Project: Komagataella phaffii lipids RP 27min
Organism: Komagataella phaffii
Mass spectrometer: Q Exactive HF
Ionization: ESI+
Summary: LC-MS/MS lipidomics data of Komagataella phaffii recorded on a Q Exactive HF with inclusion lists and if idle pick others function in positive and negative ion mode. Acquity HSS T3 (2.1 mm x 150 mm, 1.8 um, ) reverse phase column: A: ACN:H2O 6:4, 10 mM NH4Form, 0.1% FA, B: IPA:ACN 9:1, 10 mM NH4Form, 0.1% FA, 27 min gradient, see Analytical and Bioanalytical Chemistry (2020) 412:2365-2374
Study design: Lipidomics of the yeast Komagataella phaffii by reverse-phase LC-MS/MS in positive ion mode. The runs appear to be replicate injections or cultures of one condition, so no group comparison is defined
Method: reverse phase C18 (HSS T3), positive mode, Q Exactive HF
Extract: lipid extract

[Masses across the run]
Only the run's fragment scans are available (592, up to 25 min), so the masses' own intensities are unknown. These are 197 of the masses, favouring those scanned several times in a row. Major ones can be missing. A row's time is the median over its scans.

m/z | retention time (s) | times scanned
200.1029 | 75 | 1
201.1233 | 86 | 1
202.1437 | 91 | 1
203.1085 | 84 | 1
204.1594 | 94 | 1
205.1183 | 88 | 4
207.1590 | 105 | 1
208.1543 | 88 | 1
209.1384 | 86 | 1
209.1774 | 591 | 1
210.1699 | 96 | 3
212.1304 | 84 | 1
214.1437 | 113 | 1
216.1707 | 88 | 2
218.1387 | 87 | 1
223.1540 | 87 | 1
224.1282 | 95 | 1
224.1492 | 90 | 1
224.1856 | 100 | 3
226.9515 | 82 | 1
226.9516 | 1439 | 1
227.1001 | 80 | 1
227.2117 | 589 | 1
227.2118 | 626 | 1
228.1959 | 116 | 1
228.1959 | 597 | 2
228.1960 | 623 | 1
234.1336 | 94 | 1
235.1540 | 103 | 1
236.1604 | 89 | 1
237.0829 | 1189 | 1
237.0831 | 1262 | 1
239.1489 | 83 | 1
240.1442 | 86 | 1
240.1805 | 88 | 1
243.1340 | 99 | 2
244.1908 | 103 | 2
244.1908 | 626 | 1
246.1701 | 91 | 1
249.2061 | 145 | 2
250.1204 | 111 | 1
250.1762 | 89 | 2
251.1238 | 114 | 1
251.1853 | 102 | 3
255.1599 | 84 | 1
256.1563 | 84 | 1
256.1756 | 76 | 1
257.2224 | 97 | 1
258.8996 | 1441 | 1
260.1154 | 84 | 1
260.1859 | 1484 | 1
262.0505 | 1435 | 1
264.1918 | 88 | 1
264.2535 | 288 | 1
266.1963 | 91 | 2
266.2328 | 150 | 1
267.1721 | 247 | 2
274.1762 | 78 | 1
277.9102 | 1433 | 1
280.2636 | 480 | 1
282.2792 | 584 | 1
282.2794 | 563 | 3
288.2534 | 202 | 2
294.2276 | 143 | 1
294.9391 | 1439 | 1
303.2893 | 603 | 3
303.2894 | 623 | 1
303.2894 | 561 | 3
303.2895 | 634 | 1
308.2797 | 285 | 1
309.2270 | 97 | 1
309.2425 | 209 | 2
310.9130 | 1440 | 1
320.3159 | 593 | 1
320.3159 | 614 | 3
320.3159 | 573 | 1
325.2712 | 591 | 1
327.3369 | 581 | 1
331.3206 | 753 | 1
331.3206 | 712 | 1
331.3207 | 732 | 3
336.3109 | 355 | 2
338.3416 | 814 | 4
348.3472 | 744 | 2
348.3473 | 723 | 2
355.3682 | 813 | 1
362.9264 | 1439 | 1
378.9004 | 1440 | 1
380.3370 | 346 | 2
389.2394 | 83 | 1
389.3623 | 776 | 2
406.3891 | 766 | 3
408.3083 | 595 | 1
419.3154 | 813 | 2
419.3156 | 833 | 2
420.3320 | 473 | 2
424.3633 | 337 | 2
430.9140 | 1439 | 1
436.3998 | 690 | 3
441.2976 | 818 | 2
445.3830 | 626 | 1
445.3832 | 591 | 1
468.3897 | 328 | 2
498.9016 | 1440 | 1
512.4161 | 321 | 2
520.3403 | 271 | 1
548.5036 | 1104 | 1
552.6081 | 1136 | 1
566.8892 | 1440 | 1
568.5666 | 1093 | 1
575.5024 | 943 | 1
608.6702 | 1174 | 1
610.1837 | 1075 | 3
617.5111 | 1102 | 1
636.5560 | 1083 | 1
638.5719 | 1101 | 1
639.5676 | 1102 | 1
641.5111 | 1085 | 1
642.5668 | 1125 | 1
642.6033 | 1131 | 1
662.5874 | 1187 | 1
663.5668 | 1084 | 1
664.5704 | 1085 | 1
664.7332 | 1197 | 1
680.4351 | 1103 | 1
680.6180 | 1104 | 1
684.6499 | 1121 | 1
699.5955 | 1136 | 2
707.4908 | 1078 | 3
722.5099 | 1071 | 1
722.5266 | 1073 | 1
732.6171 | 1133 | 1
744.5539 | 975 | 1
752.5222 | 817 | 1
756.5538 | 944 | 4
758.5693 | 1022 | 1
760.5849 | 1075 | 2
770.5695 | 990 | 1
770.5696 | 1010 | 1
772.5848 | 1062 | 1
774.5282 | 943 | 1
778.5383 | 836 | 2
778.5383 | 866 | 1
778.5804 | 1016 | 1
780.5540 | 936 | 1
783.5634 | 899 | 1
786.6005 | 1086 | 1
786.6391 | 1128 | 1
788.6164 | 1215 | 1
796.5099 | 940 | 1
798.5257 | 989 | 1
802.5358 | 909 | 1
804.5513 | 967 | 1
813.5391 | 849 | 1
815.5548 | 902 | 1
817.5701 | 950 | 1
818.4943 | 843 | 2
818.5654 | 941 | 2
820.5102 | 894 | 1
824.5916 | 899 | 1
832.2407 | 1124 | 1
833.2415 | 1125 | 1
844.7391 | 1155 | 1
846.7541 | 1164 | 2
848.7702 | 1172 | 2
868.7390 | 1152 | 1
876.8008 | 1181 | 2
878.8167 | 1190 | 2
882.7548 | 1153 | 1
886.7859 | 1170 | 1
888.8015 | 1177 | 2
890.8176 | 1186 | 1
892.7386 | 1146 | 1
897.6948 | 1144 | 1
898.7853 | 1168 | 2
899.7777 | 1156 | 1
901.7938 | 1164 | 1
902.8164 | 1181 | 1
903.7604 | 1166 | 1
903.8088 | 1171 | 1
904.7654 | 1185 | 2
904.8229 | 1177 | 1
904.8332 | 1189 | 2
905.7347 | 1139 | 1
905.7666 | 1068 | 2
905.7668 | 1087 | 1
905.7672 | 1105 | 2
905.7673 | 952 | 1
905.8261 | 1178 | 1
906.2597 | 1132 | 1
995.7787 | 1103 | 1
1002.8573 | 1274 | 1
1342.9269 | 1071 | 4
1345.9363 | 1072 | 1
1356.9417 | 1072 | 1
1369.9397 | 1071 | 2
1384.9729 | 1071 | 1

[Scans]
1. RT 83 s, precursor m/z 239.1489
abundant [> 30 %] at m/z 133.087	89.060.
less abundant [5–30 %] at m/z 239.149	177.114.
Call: [M+H]+ of C10H22O6, probably pentaethylene glycol, OCCOCCOCCOCCOCCO. (p = 0.88).
Peaks:
- 239.149 = precursor
- 177.114 = C8H17O4+ (loss of C2H6O2)
- 133.087 = C6H13O3+ (loss of C4H10O3)
- 89.060 = C4H9O2+ (loss of C6H14O4)
Candidates for C10H22O6 [M+H]+, with the chance of each:
- pentaethylene glycol, OCCOCCOCCOCCOCCO, p=88%
- none of these, p=12%

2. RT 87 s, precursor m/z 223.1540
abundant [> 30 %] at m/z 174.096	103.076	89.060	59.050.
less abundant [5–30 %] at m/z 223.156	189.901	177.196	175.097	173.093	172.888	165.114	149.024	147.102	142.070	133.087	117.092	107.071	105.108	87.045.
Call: Tentatively Tetraglyme, COCCOCCOCCOCCOC or a related isomer (C10H22O5, [M+H]+). (p = 0.69).
Peaks:
- 223.156 = precursor
- 165.114 = C7H17O4+ (loss of C3H6O)
- 133.087 = C6H13O3+ (loss of C4H10O2)
- 117.092 = C6H13O2+ (loss of C4H10O3)
- 107.071 = C4H11O3+ (loss of C6H12O2)
- 103.076 = C5H11O2+ (loss of C5H12O3)
- 89.060 = C4H9O2+ (loss of C6H14O3)
- 87.045 = C4H7O2+
- 59.050 = C3H7O+ (loss of C7H16O4)
Candidates for C10H22O5 [M+H]+, with the chance of each:
- Tetraglyme, COCCOCCOCCOCCOC, p=37%
- CC(O)COC(C)COCCOCCO (in silico), p=4%
- none of these, p=59%

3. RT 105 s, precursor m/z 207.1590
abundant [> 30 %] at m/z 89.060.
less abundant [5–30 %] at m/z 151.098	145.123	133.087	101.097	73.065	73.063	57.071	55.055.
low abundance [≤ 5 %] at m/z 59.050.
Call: Best structure, with high confidence: Triethylene glycol monobutyl ether, CCCCOCCOCCOCCO (C10H22O4, [M+H]+). (p = 0.94). Likely class: Organooxygen compounds.
Peaks:
- 151.098 = C6H15O4+ (loss of C4H8)
- 145.123 = C8H17O2+ (loss of C2H6O2)
- 133.087 = C6H13O3+ (loss of C4H10O)
- 101.097 = C6H13O+ (loss of C4H10O3)
- 89.060 = C4H9O2+ (loss of C6H14O2)
- 73.065 = C4H9O+ (loss of C6H14O3)
- 59.050 = C3H7O+ (loss of C7H16O3)
- 57.071 = C4H9+ (loss of C6H14O4)
- 55.055 = C4H7+
Candidates for C10H22O4 [M+H]+, with the chance of each:
- Triethylene glycol monobutyl ether, CCCCOCCOCCOCCO, p=94%
- none of these, p=6%

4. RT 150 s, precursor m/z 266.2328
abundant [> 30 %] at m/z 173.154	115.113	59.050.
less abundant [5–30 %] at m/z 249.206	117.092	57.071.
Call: Tentatively Tri(propylene glycol) butyl ether, CCCCOCC(C)OCC(C)OCC(C)O or a related isomer (C13H28O4, [M+NH4]+). (p = 0.56).
Peaks:
- 117.092 = C6H13O2+
- 115.113 = C7H15O+
- 59.050 = C3H7O+
- 57.071 = C4H9+
Candidates for C13H28O4 [M+NH4]+, with the chance of each:
- Tri(propylene glycol) butyl ether, CCCCOCC(C)OCC(C)OCC(C)O, p=37%
- 3-[3-(3-butoxypropoxy)propoxy]propan-1-ol, CCCCOCCCOCCCOCCCO, p=14%
- none of these, p=49%

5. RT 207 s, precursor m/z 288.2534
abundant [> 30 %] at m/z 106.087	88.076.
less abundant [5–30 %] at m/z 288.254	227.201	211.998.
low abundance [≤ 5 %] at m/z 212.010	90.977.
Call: [M+H]+ of C16H33NO3: Lauryl diethanolamide, CCCCCCCCCCCC(=O)N(CCO)CCO, or an isomer much like it. (p = 0.99).
Peaks:
- 288.254 = precursor
- 106.087 = C4H12NO2+ (loss of C12H22O)
- 88.076 = C4H10NO+
Candidates for C16H33NO3 [M+H]+, with the chance of each:
- Lauryl diethanolamide, CCCCCCCCCCCC(=O)N(CCO)CCO, p=16%
- none of these, p=84%

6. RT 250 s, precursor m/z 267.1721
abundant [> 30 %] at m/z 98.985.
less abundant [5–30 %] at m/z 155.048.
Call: Best structure, with high confidence: Tributyl phosphate, CCCCOP(=O)(OCCCC)OCCCC (C12H27O4P, [M+H]+). (p = 0.90). Likely class: Organic phosphoric acids and derivatives.
Peaks:
- 155.048 = C4H12O4P+ (loss of C8H16)
- 98.985 = H4O4P+ (loss of C12H24)
Candidates for C12H27O4P [M+H]+, with the chance of each:
- Tributyl phosphate, CCCCOP(=O)(OCCCC)OCCCC, p=90%
- none of these, p=10%

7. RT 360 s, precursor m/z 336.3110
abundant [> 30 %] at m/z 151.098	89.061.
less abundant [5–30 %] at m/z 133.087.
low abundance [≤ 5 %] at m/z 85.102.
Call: Likely Triethylene Glycol Monododecyl Ether, CCCCCCCCCCCCOCCOCCOCCO or a close isomer (C18H38O4, [M+NH4]+). (p = 0.77).
Peaks:
- 151.098 = C6H15O4+ (loss of C12H27N)
- 85.102 = C6H13+

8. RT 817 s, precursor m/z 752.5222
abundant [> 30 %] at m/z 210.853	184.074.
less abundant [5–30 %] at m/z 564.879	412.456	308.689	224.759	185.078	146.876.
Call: Fragments are those of a phosphatidylcholine. Mass fits PC 34:5, C42H74NO8P, as [M+H]+.
Peaks:
- 412.456 = C27H58NO+

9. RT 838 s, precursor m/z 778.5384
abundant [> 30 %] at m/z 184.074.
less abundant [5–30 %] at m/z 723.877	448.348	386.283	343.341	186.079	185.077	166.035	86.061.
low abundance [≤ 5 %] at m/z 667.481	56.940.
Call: [M+H]+ of PC 36:6, C44H76NO8P (rule-based lipid annotation). Sum composition; the individual chains are not resolved.
Peaks:
- 448.348 = C27H46NO4+
- 86.061 = C4H8NO+

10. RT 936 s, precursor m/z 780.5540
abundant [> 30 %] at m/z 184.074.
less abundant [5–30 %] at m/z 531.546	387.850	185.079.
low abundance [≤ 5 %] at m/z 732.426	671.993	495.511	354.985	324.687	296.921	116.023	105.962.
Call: Fragments are those of a phosphatidylcholine. Mass fits PC 36:5, C44H78NO8P, as [M+H]+. Sum composition; the individual chains are not resolved.

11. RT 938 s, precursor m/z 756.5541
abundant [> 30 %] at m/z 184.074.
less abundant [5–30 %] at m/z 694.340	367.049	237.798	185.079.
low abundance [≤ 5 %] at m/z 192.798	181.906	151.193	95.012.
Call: Level 3: PC 34:3 | C42H78NO8P | [M+H]+.

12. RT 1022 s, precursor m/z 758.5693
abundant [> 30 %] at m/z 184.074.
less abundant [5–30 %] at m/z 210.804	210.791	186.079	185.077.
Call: Lipid: PC 34:2 (C42H80NO8P, [M+H]+).

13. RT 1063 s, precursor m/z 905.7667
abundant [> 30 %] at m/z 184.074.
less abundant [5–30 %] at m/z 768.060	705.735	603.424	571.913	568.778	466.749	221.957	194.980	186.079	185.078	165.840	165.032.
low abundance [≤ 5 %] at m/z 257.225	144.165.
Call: Tentatively the lipid PC 43:0 (C51H102NO8P, [M+NH4]+). (p = 0.69).
Peaks:
- 257.225 = C14H29N2O2+

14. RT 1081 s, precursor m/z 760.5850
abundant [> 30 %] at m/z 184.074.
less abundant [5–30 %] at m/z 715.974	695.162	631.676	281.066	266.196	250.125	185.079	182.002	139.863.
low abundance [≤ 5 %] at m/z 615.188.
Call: PC 34:1, C42H82NO8P, [M+H]+; phosphatidylcholine by its class-specific fragments.
Peaks:
- 250.125 = C17H16NO+
- 182.002 = C7H5NO3P+

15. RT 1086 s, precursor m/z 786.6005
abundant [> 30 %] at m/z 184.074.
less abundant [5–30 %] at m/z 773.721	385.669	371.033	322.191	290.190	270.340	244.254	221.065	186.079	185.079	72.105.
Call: Lipid: PC 36:2 (C44H84NO8P, [M+H]+). Only the total of carbons and double bonds is known.
Peaks:
- 290.190 = C14H29NO3P+

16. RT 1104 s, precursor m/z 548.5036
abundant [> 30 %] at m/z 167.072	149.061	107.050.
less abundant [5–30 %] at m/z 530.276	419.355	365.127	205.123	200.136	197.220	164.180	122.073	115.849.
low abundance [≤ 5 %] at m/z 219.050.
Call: Likely Irganox 1076, CCCCCCCCCCCCCCCCCCOC(=O)CCc1cc(C(C)(C)C)c(O)c(C(C)(C)C)c1 or a close isomer (C35H62O3, [M+NH4]+). (p = 0.70). Likely class: Fatty Acyls.
Peaks:
- 419.355 = C27H47O3+ (loss of C8H19N)
- 167.072 = C9H11O3+
- 149.061 = C9H9O2+
- 107.050 = C7H7O+

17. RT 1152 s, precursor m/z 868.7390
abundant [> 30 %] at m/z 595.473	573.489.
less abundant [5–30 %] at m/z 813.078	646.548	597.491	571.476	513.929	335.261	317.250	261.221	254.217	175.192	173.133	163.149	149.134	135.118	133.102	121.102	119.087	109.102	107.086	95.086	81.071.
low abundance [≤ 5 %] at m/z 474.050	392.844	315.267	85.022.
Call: Lipid: TG 52:6 (C55H94O6, [M+NH4]+).
Peaks:
- 646.548 = C40H72NO5+
- 571.476 = C37H63O4+
- 335.261 = C21H35O3+
- 317.250 = C21H33O2+
- 173.133 = C13H17+
- 163.149 = C12H19+
- 149.134 = C11H17+
- 135.118 = C10H15+
- 133.102 = C10H13+
- 121.102 = C9H13+
- 119.087 = C9H11+
- 109.102 = C8H13+
- 107.086 = C8H11+
- 95.086 = C7H11+
- 81.071 = C6H9+

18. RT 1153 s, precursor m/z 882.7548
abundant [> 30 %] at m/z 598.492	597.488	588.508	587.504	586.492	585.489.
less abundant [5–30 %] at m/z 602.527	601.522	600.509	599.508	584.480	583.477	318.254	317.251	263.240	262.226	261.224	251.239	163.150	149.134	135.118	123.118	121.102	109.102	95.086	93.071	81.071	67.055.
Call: [M+NH4]+ of TG 53:6, C56H96O6 (rule-based lipid annotation).
Peaks:
- 599.508 = C39H67O4+
- 583.477 = C38H63O4+
- 317.251 = C21H33O2+
- 263.240 = C18H31O+
- 261.224 = C18H29O+
- 251.239 = C17H31O+
- 163.150 = C12H19+
- 149.134 = C11H17+
- 135.118 = C10H15+
- 123.118 = C9H15+
- 121.102 = C9H13+
- 109.102 = C8H13+
- 95.086 = C7H11+
- 93.071 = C7H9+
- 81.071 = C6H9+
- 67.055 = C5H7+

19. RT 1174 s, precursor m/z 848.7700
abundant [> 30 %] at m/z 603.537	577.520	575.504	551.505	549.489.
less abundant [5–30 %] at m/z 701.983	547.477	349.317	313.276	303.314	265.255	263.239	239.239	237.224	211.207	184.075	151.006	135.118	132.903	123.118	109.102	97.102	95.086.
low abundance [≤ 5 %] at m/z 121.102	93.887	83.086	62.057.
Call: [M+NH4]+ of TG 50:2, C53H98O6 (rule-based lipid annotation).
Peaks:
- 547.477 = C35H63O4+
- 313.276 = C19H37O3+
- 265.255 = C18H33O+
- 263.239 = C18H31O+
- 239.239 = C16H31O+
- 237.224 = C16H29O+
- 211.207 = C14H27O+
- 135.118 = C10H15+
- 123.118 = C9H15+
- 121.102 = C9H13+
- 109.102 = C8H13+
- 97.102 = C7H13+
- 95.086 = C7H11+
- 83.086 = C6H11+

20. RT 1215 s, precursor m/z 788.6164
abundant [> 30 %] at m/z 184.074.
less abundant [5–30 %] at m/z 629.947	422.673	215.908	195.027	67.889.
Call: [M+H]+ of PC 36:1, C44H86NO8P (rule-based lipid annotation). Sum composition; the individual chains are not resolved.

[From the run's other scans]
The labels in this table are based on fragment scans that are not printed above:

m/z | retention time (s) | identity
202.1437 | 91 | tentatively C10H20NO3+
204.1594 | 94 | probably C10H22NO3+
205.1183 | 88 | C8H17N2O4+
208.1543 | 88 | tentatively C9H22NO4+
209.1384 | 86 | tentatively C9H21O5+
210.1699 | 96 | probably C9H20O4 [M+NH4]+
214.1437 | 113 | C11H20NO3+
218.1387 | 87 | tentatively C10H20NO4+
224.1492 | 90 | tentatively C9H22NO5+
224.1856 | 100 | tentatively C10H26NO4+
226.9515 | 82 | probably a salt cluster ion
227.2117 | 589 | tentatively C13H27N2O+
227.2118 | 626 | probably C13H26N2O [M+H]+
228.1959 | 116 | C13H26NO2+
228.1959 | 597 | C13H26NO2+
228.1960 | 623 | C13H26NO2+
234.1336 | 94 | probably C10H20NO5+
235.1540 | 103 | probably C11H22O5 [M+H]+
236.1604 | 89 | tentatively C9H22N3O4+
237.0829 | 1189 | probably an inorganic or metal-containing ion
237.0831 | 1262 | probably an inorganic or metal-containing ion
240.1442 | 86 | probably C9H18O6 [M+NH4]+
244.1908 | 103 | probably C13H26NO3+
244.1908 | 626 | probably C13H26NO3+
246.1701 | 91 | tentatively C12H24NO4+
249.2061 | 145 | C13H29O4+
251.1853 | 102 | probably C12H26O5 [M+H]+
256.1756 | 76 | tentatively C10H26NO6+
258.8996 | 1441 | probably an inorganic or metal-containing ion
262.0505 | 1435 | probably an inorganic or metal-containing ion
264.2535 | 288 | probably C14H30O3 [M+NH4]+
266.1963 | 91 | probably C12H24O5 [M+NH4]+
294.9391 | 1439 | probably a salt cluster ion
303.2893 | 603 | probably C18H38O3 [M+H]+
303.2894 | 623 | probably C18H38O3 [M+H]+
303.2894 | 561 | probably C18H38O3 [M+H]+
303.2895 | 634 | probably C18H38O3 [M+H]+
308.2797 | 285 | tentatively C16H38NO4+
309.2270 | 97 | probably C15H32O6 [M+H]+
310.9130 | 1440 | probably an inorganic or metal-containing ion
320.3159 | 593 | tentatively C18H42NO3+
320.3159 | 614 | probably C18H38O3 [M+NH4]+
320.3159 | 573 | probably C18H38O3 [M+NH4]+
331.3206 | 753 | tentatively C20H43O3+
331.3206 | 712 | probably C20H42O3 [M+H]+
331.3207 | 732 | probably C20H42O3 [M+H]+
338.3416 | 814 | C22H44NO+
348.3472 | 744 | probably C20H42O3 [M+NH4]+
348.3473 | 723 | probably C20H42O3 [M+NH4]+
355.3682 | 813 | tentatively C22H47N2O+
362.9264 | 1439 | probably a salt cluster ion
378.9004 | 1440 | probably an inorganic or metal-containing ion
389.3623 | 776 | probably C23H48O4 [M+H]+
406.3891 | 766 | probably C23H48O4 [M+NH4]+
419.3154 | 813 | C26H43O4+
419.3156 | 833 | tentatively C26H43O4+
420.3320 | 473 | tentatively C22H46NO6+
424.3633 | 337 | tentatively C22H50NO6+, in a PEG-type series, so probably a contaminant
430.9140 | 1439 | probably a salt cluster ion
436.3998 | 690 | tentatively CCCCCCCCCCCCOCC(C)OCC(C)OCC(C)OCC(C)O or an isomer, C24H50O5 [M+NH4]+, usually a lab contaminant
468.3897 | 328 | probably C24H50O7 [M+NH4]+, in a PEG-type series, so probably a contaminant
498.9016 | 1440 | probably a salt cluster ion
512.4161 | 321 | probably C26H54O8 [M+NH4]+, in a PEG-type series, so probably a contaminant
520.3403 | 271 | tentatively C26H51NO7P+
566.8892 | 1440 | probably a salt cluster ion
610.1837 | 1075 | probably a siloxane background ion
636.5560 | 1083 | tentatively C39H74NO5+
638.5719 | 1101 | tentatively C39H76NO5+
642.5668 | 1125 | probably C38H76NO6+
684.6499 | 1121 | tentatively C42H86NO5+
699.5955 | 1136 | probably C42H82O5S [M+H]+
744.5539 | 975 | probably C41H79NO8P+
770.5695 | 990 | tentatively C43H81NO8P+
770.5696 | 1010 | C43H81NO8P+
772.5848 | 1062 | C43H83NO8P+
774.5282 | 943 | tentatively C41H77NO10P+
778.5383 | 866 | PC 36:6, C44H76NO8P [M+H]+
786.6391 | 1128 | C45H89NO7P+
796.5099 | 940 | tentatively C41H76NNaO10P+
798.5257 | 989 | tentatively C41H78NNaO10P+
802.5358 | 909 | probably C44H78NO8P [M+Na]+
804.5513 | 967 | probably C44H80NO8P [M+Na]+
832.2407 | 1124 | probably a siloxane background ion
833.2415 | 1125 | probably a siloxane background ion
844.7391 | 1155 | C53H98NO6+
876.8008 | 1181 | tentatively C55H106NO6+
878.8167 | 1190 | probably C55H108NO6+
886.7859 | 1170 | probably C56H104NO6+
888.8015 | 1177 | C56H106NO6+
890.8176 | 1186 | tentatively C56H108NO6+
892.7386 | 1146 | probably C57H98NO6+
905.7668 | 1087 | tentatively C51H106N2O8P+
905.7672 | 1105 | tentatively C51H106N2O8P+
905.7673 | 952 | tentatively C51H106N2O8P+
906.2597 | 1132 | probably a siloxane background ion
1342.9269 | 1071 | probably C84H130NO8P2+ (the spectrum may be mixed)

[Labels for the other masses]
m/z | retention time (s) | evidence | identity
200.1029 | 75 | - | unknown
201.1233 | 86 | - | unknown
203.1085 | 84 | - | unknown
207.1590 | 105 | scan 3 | Triethylene glycol monobutyl ether, C10H22O4 [M+H]+, usually a lab contaminant
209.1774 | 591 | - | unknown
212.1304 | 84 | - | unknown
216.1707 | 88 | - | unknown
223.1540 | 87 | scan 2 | tentatively Tetraglyme or an isomer, C10H22O5 [M+H]+, usually a lab contaminant
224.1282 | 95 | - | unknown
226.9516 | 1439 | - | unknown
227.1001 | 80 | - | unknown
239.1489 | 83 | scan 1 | likely pentaethylene glycol, C10H22O6 [M+H]+, usually a lab contaminant
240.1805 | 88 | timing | probably [M+NH4]+ of the molecule that gives 223.1540 (tentatively Tetraglyme or an isomer), usually a lab contaminant
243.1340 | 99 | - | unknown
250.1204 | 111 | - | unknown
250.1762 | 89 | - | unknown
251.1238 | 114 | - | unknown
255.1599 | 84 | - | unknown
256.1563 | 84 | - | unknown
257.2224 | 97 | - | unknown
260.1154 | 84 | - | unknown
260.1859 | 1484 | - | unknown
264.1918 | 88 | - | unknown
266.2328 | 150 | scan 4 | tentatively Tri(propylene glycol) butyl ether or an isomer, C13H28O4 [M+NH4]+, usually a lab contaminant
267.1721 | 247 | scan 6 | Tributyl phosphate, C12H27O4P [M+H]+, usually a lab contaminant
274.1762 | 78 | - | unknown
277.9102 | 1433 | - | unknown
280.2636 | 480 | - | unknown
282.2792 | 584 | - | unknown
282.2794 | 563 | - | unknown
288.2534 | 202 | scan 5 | Lauryl diethanolamide or an isomer, C16H33NO3 [M+H]+, usually a lab contaminant
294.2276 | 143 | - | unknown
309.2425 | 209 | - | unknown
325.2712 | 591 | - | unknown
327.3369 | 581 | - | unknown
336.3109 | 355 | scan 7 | likely Triethylene Glycol Monododecyl Ether or an isomer, C18H38O4 [M+NH4]+, usually a lab contaminant
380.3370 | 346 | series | probably an ethoxylated polymer, one of a series with steps of C2H4O
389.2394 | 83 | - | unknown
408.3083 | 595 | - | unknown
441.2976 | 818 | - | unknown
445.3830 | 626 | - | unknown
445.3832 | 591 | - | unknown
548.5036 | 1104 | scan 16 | likely Irganox 1076 or an isomer, C35H62O3 [M+NH4]+, usually a lab contaminant
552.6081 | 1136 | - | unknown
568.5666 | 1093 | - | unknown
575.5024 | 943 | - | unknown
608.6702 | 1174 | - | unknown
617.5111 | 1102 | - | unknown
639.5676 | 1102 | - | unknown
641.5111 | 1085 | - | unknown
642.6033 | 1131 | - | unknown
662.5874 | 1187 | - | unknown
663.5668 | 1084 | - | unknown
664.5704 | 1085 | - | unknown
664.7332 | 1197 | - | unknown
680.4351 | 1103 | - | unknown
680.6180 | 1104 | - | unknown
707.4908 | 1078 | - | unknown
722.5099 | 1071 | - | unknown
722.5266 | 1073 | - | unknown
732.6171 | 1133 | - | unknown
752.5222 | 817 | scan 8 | PC 34:5, C42H74NO8P [M+H]+
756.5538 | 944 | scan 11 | PC 34:3, C42H78NO8P [M+H]+
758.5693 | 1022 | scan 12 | PC 34:2, C42H80NO8P [M+H]+
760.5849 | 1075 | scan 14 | PC 34:1, C42H82NO8P [M+H]+
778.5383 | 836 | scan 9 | PC 36:6, C44H76NO8P [M+H]+
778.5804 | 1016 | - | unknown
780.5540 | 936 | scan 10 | PC 36:5, C44H78NO8P [M+H]+
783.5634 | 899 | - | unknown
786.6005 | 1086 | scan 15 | PC 36:2, C44H84NO8P [M+H]+
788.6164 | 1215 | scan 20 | PC 36:1, C44H86NO8P [M+H]+
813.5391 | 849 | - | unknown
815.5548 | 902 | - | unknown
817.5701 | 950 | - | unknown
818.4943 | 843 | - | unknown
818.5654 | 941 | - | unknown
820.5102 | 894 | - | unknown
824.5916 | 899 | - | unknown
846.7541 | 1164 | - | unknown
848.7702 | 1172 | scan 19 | TG 50:2, C53H98O6 [M+NH4]+
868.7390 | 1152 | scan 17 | TG 52:6, C55H94O6 [M+NH4]+
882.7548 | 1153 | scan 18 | TG 53:6, C56H96O6 [M+NH4]+
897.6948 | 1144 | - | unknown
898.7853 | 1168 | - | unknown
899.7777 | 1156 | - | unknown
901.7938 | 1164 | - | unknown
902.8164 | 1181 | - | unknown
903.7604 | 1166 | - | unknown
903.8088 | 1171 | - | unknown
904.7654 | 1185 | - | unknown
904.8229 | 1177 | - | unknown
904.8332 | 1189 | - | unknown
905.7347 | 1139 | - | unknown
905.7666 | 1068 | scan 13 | tentatively PC 43:0, C51H102NO8P [M+NH4]+
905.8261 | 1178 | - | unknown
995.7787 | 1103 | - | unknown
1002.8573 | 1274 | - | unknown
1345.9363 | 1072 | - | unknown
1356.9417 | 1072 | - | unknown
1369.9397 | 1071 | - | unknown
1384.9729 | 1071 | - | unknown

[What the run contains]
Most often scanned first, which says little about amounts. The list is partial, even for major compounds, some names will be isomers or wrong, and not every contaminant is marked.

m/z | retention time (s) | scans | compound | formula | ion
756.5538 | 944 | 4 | PC 34:3 | C42H78NO8P | [M+H]+
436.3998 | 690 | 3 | tentatively CCCCCCCCCCCCOCC(C)OCC(C)OCC(C)OCC(C)O or an isomer, usually a lab contaminant | C24H50O5 | [M+NH4]+
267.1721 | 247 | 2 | Tributyl phosphate, usually a lab contaminant | C12H27O4P | [M+H]+
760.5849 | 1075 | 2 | PC 34:1 | C42H82NO8P | [M+H]+
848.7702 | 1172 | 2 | TG 50:2 | C53H98O6 | [M+NH4]+
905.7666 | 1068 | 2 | tentatively PC 43:0 | C51H102NO8P | [M+NH4]+
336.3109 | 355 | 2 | likely Triethylene Glycol Monododecyl Ether or an isomer, usually a lab contaminant | C18H38O4 | [M+NH4]+
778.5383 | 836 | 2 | PC 36:6 | C44H76NO8P | [M+H]+
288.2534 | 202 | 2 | Lauryl diethanolamide or an isomer, usually a lab contaminant | C16H33NO3 | [M+H]+
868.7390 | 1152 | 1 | TG 52:6 | C55H94O6 | [M+NH4]+
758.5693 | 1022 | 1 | PC 34:2 | C42H80NO8P | [M+H]+
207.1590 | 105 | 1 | Triethylene glycol monobutyl ether, usually a lab contaminant | C10H22O4 | [M+H]+
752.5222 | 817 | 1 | PC 34:5 | C42H74NO8P | [M+H]+
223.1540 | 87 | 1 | tentatively Tetraglyme or an isomer, usually a lab contaminant | C10H22O5 | [M+H]+
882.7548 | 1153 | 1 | TG 53:6 | C56H96O6 | [M+NH4]+
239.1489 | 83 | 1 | likely pentaethylene glycol, usually a lab contaminant | C10H22O6 | [M+H]+
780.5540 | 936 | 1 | PC 36:5 | C44H78NO8P | [M+H]+
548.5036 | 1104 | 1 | likely Irganox 1076 or an isomer, usually a lab contaminant | C35H62O3 | [M+NH4]+
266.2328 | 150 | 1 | tentatively Tri(propylene glycol) butyl ether or an isomer, usually a lab contaminant | C13H28O4 | [M+NH4]+
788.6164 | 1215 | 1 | PC 36:1 | C44H86NO8P | [M+H]+
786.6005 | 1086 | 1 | PC 36:2 | C44H84NO8P | [M+H]+